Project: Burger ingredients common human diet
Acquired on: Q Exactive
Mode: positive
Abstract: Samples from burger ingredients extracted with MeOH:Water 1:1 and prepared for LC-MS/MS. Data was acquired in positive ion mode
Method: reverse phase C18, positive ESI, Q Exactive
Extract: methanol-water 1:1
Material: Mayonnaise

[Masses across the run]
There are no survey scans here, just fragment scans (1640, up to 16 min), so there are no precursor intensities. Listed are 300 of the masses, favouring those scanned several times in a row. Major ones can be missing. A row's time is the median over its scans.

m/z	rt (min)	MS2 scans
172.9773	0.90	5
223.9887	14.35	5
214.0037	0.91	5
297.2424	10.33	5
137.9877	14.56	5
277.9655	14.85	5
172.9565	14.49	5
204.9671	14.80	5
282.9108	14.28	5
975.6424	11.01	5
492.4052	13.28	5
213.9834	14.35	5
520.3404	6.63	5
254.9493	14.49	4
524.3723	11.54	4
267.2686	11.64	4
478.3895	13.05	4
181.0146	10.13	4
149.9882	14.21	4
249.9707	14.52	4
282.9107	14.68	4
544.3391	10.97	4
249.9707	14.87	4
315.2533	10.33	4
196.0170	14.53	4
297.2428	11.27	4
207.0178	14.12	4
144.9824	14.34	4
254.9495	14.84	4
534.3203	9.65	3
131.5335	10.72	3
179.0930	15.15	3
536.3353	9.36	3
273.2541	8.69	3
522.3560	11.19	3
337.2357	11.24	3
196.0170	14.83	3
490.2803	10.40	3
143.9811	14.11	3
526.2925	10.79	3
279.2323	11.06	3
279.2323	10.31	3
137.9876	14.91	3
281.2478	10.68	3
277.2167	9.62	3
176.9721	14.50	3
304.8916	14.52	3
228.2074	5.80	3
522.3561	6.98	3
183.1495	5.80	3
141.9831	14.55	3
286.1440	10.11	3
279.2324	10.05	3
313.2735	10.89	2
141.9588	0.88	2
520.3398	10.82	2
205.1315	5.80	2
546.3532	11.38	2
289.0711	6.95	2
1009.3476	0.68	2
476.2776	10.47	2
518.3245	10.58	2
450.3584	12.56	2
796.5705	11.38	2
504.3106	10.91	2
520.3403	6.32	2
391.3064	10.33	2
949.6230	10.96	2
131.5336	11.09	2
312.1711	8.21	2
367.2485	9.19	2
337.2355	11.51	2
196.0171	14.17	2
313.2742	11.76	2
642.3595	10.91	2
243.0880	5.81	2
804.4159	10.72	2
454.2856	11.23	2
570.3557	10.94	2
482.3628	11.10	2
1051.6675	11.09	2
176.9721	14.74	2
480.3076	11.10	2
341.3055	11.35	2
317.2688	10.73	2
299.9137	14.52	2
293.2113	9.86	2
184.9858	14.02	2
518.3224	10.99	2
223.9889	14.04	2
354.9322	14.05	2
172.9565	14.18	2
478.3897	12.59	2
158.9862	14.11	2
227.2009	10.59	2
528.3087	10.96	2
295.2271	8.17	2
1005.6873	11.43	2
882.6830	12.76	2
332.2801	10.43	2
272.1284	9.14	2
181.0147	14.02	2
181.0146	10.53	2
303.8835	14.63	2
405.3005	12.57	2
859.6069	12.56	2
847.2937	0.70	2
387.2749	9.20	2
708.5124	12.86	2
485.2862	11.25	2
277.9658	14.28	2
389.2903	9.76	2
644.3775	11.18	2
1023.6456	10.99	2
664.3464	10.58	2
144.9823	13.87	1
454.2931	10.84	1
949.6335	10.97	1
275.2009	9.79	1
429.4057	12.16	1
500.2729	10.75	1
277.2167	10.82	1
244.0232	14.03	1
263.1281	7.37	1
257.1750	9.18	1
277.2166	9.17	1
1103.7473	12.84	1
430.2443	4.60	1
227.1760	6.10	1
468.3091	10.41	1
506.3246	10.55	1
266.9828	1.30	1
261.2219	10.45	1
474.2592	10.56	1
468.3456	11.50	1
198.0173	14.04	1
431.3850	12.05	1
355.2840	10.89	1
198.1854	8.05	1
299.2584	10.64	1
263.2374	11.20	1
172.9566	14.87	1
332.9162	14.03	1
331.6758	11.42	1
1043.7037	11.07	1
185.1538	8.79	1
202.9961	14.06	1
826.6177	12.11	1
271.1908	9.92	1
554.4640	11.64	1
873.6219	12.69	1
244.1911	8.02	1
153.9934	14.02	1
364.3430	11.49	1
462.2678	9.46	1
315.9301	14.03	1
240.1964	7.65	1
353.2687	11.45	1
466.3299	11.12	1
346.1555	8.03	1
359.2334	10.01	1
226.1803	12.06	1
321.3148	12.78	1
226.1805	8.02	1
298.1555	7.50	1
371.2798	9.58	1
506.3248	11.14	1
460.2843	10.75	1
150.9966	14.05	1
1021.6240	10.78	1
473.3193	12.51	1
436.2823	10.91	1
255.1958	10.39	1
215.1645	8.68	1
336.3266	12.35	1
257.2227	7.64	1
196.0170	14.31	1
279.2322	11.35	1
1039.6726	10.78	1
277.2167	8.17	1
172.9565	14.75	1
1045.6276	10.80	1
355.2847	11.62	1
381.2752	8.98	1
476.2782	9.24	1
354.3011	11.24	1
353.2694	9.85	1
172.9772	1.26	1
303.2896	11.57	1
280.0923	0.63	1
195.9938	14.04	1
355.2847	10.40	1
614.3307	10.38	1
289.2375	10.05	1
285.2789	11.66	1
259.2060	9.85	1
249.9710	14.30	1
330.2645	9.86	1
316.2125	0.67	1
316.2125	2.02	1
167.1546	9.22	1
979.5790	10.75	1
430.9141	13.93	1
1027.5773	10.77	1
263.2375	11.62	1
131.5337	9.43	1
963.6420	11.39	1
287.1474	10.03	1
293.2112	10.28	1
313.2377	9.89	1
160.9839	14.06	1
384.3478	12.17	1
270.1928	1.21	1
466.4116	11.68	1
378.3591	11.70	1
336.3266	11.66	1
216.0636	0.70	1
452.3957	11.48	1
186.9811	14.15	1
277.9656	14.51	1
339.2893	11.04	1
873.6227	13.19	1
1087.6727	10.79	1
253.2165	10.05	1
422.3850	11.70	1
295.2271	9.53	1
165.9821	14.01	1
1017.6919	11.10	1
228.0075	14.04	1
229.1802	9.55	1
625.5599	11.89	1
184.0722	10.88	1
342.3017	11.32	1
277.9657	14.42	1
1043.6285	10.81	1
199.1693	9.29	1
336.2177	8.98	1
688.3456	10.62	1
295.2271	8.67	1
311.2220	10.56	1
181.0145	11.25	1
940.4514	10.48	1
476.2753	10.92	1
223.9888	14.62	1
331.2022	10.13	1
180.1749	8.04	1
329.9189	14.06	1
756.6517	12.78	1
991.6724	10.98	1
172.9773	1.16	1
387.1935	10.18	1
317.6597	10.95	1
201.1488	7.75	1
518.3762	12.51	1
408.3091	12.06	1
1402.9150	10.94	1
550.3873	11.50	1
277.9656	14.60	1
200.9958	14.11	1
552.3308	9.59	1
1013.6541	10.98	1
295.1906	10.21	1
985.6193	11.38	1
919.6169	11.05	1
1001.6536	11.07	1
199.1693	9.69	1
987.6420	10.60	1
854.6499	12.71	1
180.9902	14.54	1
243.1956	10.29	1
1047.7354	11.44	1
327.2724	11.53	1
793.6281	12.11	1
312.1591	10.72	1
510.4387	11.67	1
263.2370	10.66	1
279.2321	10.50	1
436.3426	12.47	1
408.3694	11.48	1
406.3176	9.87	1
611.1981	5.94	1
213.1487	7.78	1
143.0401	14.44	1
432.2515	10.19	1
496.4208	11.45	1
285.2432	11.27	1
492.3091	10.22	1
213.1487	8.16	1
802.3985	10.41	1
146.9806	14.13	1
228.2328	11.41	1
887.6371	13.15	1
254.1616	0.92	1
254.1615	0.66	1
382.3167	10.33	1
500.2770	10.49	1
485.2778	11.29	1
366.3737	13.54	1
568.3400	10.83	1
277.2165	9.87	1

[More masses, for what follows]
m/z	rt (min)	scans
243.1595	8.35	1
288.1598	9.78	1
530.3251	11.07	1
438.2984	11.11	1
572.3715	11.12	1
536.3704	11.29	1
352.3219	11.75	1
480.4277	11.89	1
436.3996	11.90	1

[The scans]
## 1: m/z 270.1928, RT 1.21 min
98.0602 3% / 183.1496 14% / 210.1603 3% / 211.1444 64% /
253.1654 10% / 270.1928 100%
Tentatively cyclo(L-Leu-Arg), CC(C)CC1NC(=O)C(CCCNC(=N)N)NC1=O or a related isomer (C12H23N5O2, [M+H]+).
Peaks:
  270.1928 C12H24N5O2+ (precursor)
  253.1654 C12H21N4O2+ (NH3 lost)
  211.1444 C11H19N2O2+ (CH5N3 lost)
  210.1603 C11H20N3O+ (CH4N2O lost)
  183.1496 C10H19N2O+ (C2H5N3O lost)
  98.0602 C5H8NO+
Candidates for C12H23N5O2 [M+H]+, with the chance of each:
  cyclo(L-Leu-Arg), CC(C)CC1NC(=O)C(CCCNC(=N)N)NC1=O: 0.36
  CCC(C)C1NC(=O)C(CCCNC(=N)N)NC1=O (in silico): 0.08
  not listed: 0.56

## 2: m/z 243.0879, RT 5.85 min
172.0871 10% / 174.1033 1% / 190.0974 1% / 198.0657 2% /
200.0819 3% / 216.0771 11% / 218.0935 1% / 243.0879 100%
C12H10N4O2, seen as [M+H]+. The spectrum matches lumichrome, Cc1cc2nc3nc(O)nc(O)c3nc2cc1C (MSI level 2). (Organoheterocyclic compounds / Pteridines and derivatives).
Peaks:
  243.0879 C12H11N4O2+ (precursor)
  216.0771 C11H10N3O2+ (HCN lost)
  200.0819 C11H10N3O+ (HNCO lost)
  198.0657 C11H8N3O+ (CH3NO lost)
  172.0871 C10H10N3+ (C2HNO2 lost)

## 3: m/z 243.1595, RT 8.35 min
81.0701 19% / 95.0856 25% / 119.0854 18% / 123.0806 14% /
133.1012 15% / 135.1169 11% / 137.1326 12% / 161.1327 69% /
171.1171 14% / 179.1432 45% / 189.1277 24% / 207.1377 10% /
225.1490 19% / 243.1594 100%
Tentatively the lipid FA 13:2;O2 (C13H22O4, [M+H]+).
Peaks:
  243.1594 C13H23O4+ (precursor)
  225.1490 C13H21O3+ (H2O lost)
  207.1377 C13H19O2+ (2 H2O lost)
  189.1277 C13H17O+ (3 H2O lost)
  179.1432 C12H19O+ (CH2O2 + H2O lost)
  171.1171 C13H15+
  161.1327 C12H17+
  137.1326 C10H17+
  135.1169 C10H15+
  133.1012 C10H13+
  123.0806 C8H11O+
  119.0854 C9H11+
  95.0856 C7H11+
  81.0701 C6H9+

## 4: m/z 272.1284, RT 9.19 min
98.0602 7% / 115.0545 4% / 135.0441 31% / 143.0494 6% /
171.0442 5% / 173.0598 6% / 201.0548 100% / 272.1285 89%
C16H17NO3, [M+H]+: Piperyline or an isomer (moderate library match). O=C(C=CC=Cc1ccc2c(c1)OCO2)N1CCCC1. Compound class: Organoheterocyclic compounds > Benzodioxoles.
Peaks:
  272.1285 C16H18NO3+ (precursor)
  201.0548 C12H9O3+ (C4H9N lost)
  173.0598 C11H9O2+ (C5H9NO lost)
  171.0442 C11H7O2+
  143.0494 C10H7O+
  135.0441 C8H7O2+
  115.0545 C9H7+
  98.0602 C5H8NO+

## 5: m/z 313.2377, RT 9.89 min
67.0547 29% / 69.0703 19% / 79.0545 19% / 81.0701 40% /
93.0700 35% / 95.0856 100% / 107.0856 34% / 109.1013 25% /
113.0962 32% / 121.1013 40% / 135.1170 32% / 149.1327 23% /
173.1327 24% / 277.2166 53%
Tentatively the lipid FA 18:1;O3 (C18H34O5, [M+H-H2O]+).
Peaks:
  277.2166 C18H29O2+ (2 H2O lost)
  149.1327 C11H17+
  135.1170 C10H15+
  121.1013 C9H13+
  113.0962 C7H13O+
  109.1013 C8H13+
  107.0856 C8H11+
  95.0856 C7H11+
  93.0700 C7H9+
  81.0701 C6H9+
  79.0545 C6H7+
  69.0703 C5H9+
  67.0547 C5H7+

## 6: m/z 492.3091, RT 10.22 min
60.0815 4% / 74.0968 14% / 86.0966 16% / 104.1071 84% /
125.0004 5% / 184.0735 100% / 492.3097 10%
LPC 16:2, C24H46NO7P, [M+H]+; lysophosphatidylcholine by its class-specific fragments.
Peaks:
  492.3097 C24H47NO7P+ (precursor)
  184.0735 C5H15NO4P+
  125.0004 C2H6O4P+
  104.1071 C5H14NO+
  86.0966 C5H12N+
  74.0968 C4H12N+
  60.0815 C3H10N+

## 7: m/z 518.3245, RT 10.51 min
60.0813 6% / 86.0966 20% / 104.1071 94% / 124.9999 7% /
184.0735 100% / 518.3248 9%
[M+H]+ of LPC 18:3, C26H48NO7P (rule-based lipid annotation). Double-bond position and branching are not determined.
Peaks:
  518.3248 C26H49NO7P+ (precursor)
  184.0735 C5H15NO4P+
  124.9999 C2H6O4P+
  104.1071 C5H14NO+
  86.0966 C5H12N+
  60.0813 C3H10N+

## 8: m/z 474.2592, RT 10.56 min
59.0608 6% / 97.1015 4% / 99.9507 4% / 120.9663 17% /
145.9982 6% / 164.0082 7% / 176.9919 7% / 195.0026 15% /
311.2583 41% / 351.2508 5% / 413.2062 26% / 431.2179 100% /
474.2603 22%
Tentatively the lipid LPE 16:1 (C21H42NO7P, [M+Na]+).
Peaks:
  474.2603 C21H42NNaO7P+ (precursor)
  431.2179 C19H37NaO7P+ (C2H5N lost)
  413.2062 C19H35NaO6P+ (C2H7NO lost)
  351.2508 C19H36NaO4+
  311.2583 C19H35O3+
  195.0026 C3H9NaO6P+
  176.9919 C3H7NaO5P+
  164.0082 C2H8NNaO4P+
  145.9982 C2H6NNaO3P+
  97.1015 C7H13+

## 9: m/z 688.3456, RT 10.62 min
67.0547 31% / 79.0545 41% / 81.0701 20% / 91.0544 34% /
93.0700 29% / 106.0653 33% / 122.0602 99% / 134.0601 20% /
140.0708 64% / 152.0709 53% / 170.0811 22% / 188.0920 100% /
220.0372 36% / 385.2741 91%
Tentatively CCC=CCC=CCC=CCC=CCC=CCC=CCCC(=O)OC(CO)COP(=O)(O)OCCNCC1(O)OCC(O)C(O)C1O or a related isomer (C33H54NO12P, [M+H]+).
Peaks:
  385.2741 C25H37O3+
  220.0372 C7H11NO5P+
  188.0920 C8H14NO4+
  170.0811 C8H12NO3+
  152.0709 C8H10NO2+
  140.0708 C7H10NO2+
  134.0601 C8H8NO+
  122.0602 C7H8NO+
  106.0653 C7H8N+
  93.0700 C7H9+
  91.0544 C7H7+
  81.0701 C6H9+
  79.0545 C6H7+
  67.0547 C5H7+

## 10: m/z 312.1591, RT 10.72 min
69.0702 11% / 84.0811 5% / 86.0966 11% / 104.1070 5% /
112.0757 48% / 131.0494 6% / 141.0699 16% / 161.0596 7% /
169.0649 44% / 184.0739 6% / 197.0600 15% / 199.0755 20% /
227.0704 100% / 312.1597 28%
Likely Piperettine, O=C(C=CC=CC=Cc1ccc2c(c1)OCO2)N1CCCCC1 (C19H21NO3, [M+H]+).
Peaks:
  312.1597 C19H22NO3+ (precursor)
  227.0704 C14H11O3+ (C5H11N lost)
  199.0755 C13H11O2+
  197.0600 C13H9O2+
  169.0649 C12H9O+
  161.0596 C10H9O2+
  141.0699 C11H9+
  131.0494 C9H7O+
  112.0757 C6H10NO+
  104.1070 C5H14NO+
  86.0966 C5H12N+
  84.0811 C5H10N+ tetrahydropyridinium (piperidine type)
  69.0702 C5H9+
Candidates for C19H21NO3 [M+H]+, with the chance of each:
  Piperettine, O=C(C=CC=CC=Cc1ccc2c(c1)OCO2)N1CCCCC1: 0.71
  not listed: 0.29

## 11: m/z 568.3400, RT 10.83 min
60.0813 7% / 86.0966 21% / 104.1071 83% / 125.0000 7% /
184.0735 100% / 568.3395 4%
lysophosphatidylcholine; LPC 22:6; C30H50NO7P; [M+H]+.
Peaks:
  568.3395 C30H51NO7P+ (precursor)
  184.0735 C5H15NO4P+
  125.0000 C2H6O4P+
  104.1071 C5H14NO+
  86.0966 C5H12N+
  60.0813 C3H10N+

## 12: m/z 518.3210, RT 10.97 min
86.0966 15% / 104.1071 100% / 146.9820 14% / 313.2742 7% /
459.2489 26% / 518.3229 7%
LPC 16:0, C24H50NO7P, [M+Na]+ (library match).
Peaks:
  518.3229 C24H50NNaO7P+ (precursor)
  459.2489 C21H41NaO7P+ (C3H9N lost)
  313.2742 C19H37O3+
  146.9820 C2H5NaO4P+
  104.1071 C5H14NO+
  86.0966 C5H12N+

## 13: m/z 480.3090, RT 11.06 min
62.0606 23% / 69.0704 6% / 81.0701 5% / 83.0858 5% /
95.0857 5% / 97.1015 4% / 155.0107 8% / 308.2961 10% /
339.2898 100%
Level 3: LPE 18:1 | C23H46NO7P | [M+H]+.
Peaks:
  339.2898 C21H39O3+
  308.2961 C20H38NO+
  155.0107 C3H8O5P+
  97.1015 C7H13+
  95.0857 C7H11+
  83.0858 C6H11+
  81.0701 C6H9+
  69.0704 C5H9+
  62.0606 C2H8NO+

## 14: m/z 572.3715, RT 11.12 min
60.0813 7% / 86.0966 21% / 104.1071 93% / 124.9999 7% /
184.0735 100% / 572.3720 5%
Fragments are those of a lysophosphatidylcholine. Mass fits LPC 22:4, C30H54NO7P, as [M+H]+.
Peaks:
  572.3720 C30H55NO7P+ (precursor)
  184.0735 C5H15NO4P+
  124.9999 C2H6O4P+
  104.1071 C5H14NO+
  86.0966 C5H12N+
  60.0813 C3H10N+

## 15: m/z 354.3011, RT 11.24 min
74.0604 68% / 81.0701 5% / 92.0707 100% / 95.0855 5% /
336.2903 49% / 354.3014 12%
Probably FA 18:2 amide of serinol, C21H39NO3, as [M+H]+.
Peaks:
  354.3014 C21H40NO3+ (precursor)
  336.2903 C21H38NO2+ (H2O lost)
  95.0855 C7H11+
  92.0707 C3H10NO2+
  81.0701 C6H9+
  74.0604 C3H8NO+

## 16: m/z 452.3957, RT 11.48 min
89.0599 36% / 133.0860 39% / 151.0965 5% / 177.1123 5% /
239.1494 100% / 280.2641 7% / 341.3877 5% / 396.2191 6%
Likely CCCCCCCCCCCCCCOCCOCCOCCOCCOCCO or a close isomer (C24H50O6, [M+NH4]+).
Peaks:
  239.1494 C10H23O6+
  151.0965 C6H15O4+

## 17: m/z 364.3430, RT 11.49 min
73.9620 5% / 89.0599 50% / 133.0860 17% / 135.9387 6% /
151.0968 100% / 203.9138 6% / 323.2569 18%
Tentatively 2-[2-(2-tetradecoxyethoxy)ethoxy]ethanol, CCCCCCCCCCCCCCOCCOCCOCCO or a related isomer (C20H42O4, [M+NH4]+). Likely class: Organooxygen compounds.
Peaks:
  151.0968 C6H15O4+

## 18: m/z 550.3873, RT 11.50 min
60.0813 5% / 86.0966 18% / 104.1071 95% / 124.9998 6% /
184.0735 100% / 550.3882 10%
Fragments are those of a lysophosphatidylcholine. Mass fits LPC 20:1, C28H56NO7P, as [M+H]+. Double-bond position and branching are not determined.
Peaks:
  550.3882 C28H57NO7P+ (precursor)
  184.0735 C5H15NO4P+
  124.9998 C2H6O4P+
  104.1071 C5H14NO+
  86.0966 C5H12N+
  60.0813 C3H10N+

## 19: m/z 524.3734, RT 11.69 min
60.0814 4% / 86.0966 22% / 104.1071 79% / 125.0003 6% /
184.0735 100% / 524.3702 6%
C26H54NO7P, seen as [M+H]+: LPC 18:0. Compound class: lysophosphatidylcholine.
Peaks:
  524.3702 C26H55NO7P+ (precursor)
  184.0735 C5H15NO4P+
  125.0003 C2H6O4P+
  104.1071 C5H14NO+
  86.0966 C5H12N+

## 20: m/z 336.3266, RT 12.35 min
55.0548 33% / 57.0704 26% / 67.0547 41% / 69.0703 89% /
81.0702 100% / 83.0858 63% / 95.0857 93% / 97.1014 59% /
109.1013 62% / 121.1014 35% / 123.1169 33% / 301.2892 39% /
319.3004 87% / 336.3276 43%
Tentatively the lipid FA 22:2 amide (C22H41NO, [M+H]+).
Peaks:
  336.3276 C22H42NO+ (precursor)
  319.3004 C22H39O+ (NH3 lost)
  301.2892 C22H37+ (H2O + NH3 lost)
  123.1169 C9H15+
  121.1014 C9H13+
  109.1013 C8H13+
  97.1014 C7H13+
  95.0857 C7H11+
  83.0858 C6H11+
  81.0702 C6H9+
  69.0703 C5H9+
  67.0547 C5H7+
  57.0704 C4H9+
  55.0548 C4H7+

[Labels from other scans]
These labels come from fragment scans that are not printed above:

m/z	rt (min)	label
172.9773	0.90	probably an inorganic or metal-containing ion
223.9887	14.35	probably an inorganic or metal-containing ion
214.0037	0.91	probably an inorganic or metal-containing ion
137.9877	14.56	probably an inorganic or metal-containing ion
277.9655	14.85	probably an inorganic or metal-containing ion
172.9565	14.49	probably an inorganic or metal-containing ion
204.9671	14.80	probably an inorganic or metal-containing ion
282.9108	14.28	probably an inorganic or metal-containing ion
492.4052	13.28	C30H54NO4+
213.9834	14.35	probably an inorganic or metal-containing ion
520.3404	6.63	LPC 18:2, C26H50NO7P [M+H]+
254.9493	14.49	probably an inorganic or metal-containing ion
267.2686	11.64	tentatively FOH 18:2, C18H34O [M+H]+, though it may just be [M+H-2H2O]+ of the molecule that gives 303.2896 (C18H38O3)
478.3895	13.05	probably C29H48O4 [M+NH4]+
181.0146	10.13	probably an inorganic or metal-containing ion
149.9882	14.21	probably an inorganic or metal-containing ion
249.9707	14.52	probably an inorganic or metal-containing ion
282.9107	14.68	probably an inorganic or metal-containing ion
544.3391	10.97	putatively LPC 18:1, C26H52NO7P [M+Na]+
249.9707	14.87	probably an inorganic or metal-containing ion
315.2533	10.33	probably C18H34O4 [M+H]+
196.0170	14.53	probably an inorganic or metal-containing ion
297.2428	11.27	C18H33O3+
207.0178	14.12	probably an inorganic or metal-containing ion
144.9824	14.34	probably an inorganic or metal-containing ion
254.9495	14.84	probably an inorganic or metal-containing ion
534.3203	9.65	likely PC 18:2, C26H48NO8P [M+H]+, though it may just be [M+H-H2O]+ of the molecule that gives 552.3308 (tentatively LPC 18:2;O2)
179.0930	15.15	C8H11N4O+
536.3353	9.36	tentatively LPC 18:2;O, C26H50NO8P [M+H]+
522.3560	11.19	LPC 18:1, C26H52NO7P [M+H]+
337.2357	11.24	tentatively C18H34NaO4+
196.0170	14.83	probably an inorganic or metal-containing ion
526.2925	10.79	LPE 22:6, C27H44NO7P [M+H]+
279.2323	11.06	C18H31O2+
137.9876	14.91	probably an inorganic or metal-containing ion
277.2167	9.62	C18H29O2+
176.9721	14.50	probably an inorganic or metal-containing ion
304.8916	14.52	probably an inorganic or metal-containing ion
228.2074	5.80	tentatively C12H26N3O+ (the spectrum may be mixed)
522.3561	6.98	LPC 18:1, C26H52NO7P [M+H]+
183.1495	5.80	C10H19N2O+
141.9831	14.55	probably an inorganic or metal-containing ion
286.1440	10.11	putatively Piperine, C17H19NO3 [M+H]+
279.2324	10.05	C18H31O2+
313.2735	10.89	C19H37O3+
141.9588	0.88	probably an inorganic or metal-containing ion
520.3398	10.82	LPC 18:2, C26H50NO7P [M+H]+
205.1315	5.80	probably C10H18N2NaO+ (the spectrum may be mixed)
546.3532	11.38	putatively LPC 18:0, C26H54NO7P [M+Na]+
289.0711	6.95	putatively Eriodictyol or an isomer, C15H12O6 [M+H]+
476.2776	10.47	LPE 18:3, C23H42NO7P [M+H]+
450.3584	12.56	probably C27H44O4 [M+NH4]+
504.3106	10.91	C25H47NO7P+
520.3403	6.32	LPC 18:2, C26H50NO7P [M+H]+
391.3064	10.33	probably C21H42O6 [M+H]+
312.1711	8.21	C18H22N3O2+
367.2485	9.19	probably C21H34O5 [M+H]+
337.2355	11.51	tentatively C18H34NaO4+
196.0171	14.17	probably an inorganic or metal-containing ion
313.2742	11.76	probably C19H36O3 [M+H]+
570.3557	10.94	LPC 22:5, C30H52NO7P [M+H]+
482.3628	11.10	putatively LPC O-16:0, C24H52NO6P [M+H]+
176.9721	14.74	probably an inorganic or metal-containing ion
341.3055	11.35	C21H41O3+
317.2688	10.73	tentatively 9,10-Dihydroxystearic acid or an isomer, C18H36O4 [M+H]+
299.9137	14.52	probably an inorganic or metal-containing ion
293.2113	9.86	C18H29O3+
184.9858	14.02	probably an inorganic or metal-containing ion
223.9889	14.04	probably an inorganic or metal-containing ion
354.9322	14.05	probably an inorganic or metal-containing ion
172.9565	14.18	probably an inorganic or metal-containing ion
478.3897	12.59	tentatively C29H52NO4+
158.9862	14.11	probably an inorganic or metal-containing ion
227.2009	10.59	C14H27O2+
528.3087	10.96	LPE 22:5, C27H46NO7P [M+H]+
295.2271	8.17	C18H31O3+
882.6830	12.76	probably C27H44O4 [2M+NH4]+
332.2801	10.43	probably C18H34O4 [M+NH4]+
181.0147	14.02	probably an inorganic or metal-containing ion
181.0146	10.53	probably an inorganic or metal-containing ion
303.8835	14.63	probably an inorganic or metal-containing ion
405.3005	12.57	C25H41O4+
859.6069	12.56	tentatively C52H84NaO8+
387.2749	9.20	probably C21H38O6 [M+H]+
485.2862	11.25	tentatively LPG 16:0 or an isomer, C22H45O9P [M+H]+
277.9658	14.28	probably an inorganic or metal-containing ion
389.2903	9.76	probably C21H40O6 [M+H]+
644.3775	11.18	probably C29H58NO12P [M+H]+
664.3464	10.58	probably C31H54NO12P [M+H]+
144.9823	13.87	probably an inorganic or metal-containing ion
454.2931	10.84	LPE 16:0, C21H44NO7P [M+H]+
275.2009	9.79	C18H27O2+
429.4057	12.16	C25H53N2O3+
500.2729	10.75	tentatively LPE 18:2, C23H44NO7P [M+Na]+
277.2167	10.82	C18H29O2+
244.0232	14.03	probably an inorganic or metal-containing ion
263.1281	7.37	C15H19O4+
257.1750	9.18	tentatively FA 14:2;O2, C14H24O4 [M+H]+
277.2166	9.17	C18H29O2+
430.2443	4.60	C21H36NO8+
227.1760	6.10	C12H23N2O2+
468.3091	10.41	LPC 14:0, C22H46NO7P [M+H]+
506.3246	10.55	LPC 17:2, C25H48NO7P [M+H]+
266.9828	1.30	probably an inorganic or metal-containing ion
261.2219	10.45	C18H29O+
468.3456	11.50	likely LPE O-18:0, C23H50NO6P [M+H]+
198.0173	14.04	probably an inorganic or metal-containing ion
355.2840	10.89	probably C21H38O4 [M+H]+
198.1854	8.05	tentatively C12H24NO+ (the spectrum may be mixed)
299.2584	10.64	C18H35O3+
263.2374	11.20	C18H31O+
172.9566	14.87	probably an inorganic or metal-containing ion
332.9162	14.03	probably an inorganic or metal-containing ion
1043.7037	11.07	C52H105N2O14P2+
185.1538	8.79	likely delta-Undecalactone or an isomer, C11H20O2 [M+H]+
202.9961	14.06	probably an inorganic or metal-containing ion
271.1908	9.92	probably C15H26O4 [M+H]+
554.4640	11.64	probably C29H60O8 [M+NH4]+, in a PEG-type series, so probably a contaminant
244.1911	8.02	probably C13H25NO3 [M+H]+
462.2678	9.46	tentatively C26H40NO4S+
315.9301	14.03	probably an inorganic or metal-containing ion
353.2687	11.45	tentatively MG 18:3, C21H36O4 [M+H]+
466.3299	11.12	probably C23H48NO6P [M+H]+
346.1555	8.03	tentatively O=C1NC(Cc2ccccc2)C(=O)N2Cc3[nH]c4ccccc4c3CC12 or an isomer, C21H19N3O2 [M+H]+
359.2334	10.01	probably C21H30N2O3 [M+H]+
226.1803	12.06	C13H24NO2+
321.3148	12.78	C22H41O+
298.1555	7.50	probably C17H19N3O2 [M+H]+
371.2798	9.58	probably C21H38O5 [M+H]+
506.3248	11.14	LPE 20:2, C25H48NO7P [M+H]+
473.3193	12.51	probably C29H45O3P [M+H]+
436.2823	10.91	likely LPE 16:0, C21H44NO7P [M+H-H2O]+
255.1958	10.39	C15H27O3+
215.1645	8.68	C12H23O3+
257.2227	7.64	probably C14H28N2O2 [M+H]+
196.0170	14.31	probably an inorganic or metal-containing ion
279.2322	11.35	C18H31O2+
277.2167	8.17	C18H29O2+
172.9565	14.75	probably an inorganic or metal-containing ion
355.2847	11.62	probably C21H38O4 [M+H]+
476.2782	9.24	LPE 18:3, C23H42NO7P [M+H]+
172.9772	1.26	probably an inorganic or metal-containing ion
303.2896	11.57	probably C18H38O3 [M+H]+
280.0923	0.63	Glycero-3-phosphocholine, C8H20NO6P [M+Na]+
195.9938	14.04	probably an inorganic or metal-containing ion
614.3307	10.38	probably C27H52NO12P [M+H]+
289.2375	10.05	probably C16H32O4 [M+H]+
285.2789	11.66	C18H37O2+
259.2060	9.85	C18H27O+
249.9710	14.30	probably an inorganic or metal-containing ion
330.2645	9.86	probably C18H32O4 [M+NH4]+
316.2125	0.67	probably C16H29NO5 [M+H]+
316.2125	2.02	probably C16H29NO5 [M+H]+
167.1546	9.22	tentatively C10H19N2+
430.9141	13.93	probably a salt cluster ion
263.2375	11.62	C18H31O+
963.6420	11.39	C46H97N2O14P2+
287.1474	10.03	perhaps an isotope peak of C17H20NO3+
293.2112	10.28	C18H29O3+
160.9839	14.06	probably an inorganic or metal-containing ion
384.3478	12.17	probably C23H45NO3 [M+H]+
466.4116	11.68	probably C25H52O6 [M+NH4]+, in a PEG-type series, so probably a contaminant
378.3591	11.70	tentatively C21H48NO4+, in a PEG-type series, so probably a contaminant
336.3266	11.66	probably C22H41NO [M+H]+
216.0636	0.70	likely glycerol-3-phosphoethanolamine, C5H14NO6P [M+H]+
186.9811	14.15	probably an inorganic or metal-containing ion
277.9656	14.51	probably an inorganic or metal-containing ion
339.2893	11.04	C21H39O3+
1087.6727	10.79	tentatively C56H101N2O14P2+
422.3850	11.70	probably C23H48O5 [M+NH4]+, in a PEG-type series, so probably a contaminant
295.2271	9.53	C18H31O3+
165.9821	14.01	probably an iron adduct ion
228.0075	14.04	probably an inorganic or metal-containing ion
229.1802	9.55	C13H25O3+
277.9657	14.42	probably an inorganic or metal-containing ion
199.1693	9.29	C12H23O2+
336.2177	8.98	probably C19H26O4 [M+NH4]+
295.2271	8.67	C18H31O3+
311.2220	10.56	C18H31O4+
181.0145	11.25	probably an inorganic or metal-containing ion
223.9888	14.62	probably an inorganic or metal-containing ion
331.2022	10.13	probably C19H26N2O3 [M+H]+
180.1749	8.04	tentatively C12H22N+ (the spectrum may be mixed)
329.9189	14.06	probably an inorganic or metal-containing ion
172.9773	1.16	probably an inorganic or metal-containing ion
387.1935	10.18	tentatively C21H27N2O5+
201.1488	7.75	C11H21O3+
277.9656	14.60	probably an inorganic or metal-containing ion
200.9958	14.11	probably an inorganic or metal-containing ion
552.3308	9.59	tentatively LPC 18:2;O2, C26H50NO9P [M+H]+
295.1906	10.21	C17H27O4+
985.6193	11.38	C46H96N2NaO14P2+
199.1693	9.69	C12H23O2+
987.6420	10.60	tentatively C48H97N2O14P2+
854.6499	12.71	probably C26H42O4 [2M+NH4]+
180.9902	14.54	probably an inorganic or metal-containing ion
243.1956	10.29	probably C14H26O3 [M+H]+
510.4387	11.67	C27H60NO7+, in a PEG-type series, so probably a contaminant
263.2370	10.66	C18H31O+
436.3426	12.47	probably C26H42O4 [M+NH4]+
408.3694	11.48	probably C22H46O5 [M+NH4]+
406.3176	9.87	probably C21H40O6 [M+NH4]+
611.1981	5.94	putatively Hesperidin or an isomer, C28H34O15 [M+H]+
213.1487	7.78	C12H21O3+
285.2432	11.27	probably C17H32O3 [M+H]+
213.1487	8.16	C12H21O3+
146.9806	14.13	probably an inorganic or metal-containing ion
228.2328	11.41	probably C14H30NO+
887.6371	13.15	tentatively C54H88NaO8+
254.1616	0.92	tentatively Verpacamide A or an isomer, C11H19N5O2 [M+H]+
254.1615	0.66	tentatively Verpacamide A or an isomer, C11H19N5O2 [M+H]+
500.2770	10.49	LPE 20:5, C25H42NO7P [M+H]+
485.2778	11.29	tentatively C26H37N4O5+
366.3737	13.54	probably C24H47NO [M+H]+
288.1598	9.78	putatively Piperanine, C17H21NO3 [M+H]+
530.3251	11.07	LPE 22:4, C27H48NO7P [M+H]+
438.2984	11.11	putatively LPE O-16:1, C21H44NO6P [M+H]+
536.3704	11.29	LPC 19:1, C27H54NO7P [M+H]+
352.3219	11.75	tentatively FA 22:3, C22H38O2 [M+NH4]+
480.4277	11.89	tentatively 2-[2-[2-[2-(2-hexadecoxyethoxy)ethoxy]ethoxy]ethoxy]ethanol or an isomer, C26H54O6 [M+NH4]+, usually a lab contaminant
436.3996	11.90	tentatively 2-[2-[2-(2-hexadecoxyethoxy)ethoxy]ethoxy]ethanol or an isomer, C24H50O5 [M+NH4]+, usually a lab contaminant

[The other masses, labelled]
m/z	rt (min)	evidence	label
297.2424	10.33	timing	probably [M+H-H2O]+ of the molecule that gives 315.2533 (C18H34O4)
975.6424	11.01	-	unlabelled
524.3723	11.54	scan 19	putatively LPC 18:0, C26H54NO7P [M+H]+
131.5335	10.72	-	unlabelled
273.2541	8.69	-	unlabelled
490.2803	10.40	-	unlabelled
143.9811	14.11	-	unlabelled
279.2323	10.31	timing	probably [M+H-2H2O]+ of the molecule that gives 315.2533 (C18H34O4)
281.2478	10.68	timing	probably [M+H-2H2O]+ of the molecule that gives 317.2688 (tentatively 9,10-Dihydroxystearic acid or an isomer)
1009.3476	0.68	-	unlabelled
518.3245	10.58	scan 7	LPC 18:3, C26H48NO7P [M+H]+
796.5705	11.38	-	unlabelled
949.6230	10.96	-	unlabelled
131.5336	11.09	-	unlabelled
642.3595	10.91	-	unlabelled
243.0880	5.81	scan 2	putatively lumichrome, C12H10N4O2 [M+H]+
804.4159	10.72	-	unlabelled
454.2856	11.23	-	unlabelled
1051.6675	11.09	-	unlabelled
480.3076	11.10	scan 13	LPE 18:1, C23H46NO7P [M+H]+
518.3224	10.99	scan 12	putatively LPC 16:0, C24H50NO7P [M+Na]+
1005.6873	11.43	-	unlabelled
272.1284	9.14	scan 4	tentatively Piperyline or an isomer, C16H17NO3 [M+H]+
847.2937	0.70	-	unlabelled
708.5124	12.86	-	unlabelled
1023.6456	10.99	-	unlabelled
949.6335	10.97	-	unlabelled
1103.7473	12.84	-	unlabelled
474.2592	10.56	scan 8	tentatively LPE 16:1, C21H42NO7P [M+Na]+
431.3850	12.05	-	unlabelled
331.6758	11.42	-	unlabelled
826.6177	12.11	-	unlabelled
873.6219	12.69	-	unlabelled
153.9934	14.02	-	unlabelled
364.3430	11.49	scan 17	tentatively 2-[2-(2-tetradecoxyethoxy)ethoxy]ethanol or an isomer, C20H42O4 [M+NH4]+, usually a lab contaminant
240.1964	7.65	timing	probably [M+H-NH3]+ of the molecule that gives 257.2227 (C14H28N2O2)
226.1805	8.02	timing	probably [M+H-H2O]+ of the molecule that gives 244.1911 (C13H25NO3)
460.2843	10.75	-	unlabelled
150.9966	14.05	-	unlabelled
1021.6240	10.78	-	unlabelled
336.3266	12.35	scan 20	tentatively FA 22:2 amide, C22H41NO [M+H]+, usually a lab contaminant
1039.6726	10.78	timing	probably [2M+H]+ of the molecule that gives 520.3398 (LPC 18:2)
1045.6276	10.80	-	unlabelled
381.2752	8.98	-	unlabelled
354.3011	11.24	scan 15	likely FA 18:2 amide of serinol, C21H39NO3 [M+H]+
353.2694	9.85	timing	probably [M+H-2H2O]+ of the molecule that gives 406.3176 (C21H40O6)
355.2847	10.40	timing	probably [M+H-2H2O]+ of the molecule that gives 391.3064 (C21H42O6)
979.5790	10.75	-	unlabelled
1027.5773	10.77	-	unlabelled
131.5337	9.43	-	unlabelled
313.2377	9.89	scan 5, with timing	tentatively FA 18:1;O3, C18H34O5 [M+H-H2O]+, though it may just be [M+H]+ of the molecule that gives 330.2645 (C18H32O4)
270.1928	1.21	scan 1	tentatively cyclo(L-Leu-Arg) or an isomer, C12H23N5O2 [M+H]+
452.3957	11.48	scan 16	likely CCCCCCCCCCCCCCOCCOCCOCCOCCOCCO or an isomer, C24H50O6 [M+NH4]+, usually a lab contaminant
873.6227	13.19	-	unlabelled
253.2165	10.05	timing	probably [M+H-2H2O]+ of the molecule that gives 289.2375 (C16H32O4)
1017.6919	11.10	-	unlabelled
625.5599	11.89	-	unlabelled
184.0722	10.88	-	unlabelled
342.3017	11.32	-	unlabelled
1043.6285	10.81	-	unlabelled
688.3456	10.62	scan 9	tentatively CCC=CCC=CCC=CCC=CCC=CCC=CCCC(=O)OC(CO)COP(=O)(O)OCCNCC1(O)OCC(O)C(O)C1O or an isomer, C33H54NO12P [M+H]+
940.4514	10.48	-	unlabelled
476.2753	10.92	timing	probably [M+Na]+ of the molecule that gives 454.2931 (LPE 16:0)
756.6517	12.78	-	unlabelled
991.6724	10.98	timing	probably [2M+H]+ of the molecule that gives 518.3224 (putatively LPC 16:0)
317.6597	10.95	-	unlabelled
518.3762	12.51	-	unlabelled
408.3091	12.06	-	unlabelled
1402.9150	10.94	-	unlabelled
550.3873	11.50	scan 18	LPC 20:1, C28H56NO7P [M+H]+
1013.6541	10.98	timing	probably [2M+Na]+ of the molecule that gives 518.3224 (putatively LPC 16:0)
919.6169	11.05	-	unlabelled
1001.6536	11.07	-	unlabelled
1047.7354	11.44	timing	probably [2M+H]+ of the molecule that gives 546.3532 (putatively LPC 18:0)
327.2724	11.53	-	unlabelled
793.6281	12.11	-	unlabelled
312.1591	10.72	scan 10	likely Piperettine, C19H21NO3 [M+H]+
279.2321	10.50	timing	probably [M+H-2H2O]+ of the molecule that gives 332.2801 (C18H34O4)
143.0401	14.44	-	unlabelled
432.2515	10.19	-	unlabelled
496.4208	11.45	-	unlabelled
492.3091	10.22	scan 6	LPC 16:2, C24H46NO7P [M+H]+
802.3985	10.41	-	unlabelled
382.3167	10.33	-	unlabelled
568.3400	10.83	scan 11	LPC 22:6, C30H50NO7P [M+H]+
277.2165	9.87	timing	probably [M+H-2H2O]+ of the molecule that gives 330.2645 (C18H32O4)
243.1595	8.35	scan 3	tentatively FA 13:2;O2, C13H22O4 [M+H]+
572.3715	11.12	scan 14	LPC 22:4, C30H54NO7P [M+H]+

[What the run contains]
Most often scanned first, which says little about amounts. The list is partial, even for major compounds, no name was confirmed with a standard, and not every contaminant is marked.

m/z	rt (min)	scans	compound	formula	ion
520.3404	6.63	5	LPC 18:2	C26H50NO7P	[M+H]+
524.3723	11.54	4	putatively LPC 18:0	C26H54NO7P	[M+H]+
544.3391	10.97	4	putatively LPC 18:1	C26H52NO7P	[M+Na]+
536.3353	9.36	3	tentatively LPC 18:2;O	C26H50NO8P	[M+H]+
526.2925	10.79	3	LPE 22:6	C27H44NO7P	[M+H]+
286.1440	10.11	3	putatively Piperine	C17H19NO3	[M+H]+
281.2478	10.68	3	tentatively 9,10-Dihydroxystearic acid or an isomer	C18H36O4	probably [M+H-2H2O]+
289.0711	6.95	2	putatively Eriodictyol or an isomer	C15H12O6	[M+H]+
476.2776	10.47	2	LPE 18:3	C23H42NO7P	[M+H]+
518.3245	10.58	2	LPC 18:3	C26H48NO7P	[M+H]+
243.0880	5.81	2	putatively lumichrome	C12H10N4O2	[M+H]+
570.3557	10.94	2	LPC 22:5	C30H52NO7P	[M+H]+
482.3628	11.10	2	putatively LPC O-16:0	C24H52NO6P	[M+H]+
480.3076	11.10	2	LPE 18:1	C23H46NO7P	[M+H]+
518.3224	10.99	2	putatively LPC 16:0	C24H50NO7P	[M+Na]+
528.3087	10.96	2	LPE 22:5	C27H46NO7P	[M+H]+
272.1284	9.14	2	tentatively Piperyline or an isomer	C16H17NO3	[M+H]+
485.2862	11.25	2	tentatively LPG 16:0 or an isomer	C22H45O9P	[M+H]+
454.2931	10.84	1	LPE 16:0	C21H44NO7P	[M+H]+
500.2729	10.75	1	tentatively LPE 18:2	C23H44NO7P	[M+Na]+
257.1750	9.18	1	tentatively FA 14:2;O2	C14H24O4	[M+H]+
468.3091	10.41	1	LPC 14:0	C22H46NO7P	[M+H]+
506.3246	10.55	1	LPC 17:2	C25H48NO7P	[M+H]+
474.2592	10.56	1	tentatively LPE 16:1	C21H42NO7P	[M+Na]+
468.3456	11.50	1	likely LPE O-18:0	C23H50NO6P	[M+H]+
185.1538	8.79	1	likely delta-Undecalactone or an isomer	C11H20O2	[M+H]+
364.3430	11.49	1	tentatively 2-[2-(2-tetradecoxyethoxy)ethoxy]ethanol or an isomer, usually a lab contaminant	C20H42O4	[M+NH4]+
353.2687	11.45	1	tentatively MG 18:3	C21H36O4	[M+H]+
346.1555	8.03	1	tentatively O=C1NC(Cc2ccccc2)C(=O)N2Cc3[nH]c4ccccc4c3CC12 or an isomer	C21H19N3O2	[M+H]+
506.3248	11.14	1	LPE 20:2	C25H48NO7P	[M+H]+
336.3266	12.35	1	tentatively FA 22:2 amide, usually a lab contaminant	C22H41NO	[M+H]+
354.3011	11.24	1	likely FA 18:2 amide of serinol	C21H39NO3	[M+H]+
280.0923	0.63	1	Glycero-3-phosphocholine	C8H20NO6P	[M+Na]+
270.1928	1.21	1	tentatively cyclo(L-Leu-Arg) or an isomer	C12H23N5O2	[M+H]+
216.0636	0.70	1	likely glycerol-3-phosphoethanolamine	C5H14NO6P	[M+H]+
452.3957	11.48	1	likely CCCCCCCCCCCCCCOCCOCCOCCOCCOCCO or an isomer, usually a lab contaminant	C24H50O6	[M+NH4]+
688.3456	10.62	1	tentatively CCC=CCC=CCC=CCC=CCC=CCC=CCCC(=O)OC(CO)COP(=O)(O)OCCNCC1(O)OCC(O)C(O)C1O or an isomer	C33H54NO12P	[M+H]+
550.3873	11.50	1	LPC 20:1	C28H56NO7P	[M+H]+
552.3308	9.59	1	tentatively LPC 18:2;O2	C26H50NO9P	[M+H]+
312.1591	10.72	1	likely Piperettine	C19H21NO3	[M+H]+
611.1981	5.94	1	putatively Hesperidin or an isomer	C28H34O15	[M+H]+
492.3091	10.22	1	LPC 16:2	C24H46NO7P	[M+H]+
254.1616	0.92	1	tentatively Verpacamide A or an isomer	C11H19N5O2	[M+H]+
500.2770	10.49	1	LPE 20:5	C25H42NO7P	[M+H]+
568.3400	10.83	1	LPC 22:6	C30H50NO7P	[M+H]+
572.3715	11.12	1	LPC 22:4	C30H54NO7P	[M+H]+
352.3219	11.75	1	tentatively FA 22:3	C22H38O2	[M+NH4]+
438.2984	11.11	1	putatively LPE O-16:1	C21H44NO6P	[M+H]+
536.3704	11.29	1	LPC 19:1	C27H54NO7P	[M+H]+
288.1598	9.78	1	putatively Piperanine	C17H21NO3	[M+H]+
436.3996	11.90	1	tentatively 2-[2-[2-(2-hexadecoxyethoxy)ethoxy]ethoxy]ethanol or an isomer, usually a lab contaminant	C24H50O5	[M+NH4]+
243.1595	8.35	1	tentatively FA 13:2;O2	C13H22O4	[M+H]+
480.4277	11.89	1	tentatively 2-[2-[2-[2-(2-hexadecoxyethoxy)ethoxy]ethoxy]ethoxy]ethanol or an isomer, usually a lab contaminant	C26H54O6	[M+NH4]+
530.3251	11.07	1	LPE 22:4	C27H48NO7P	[M+H]+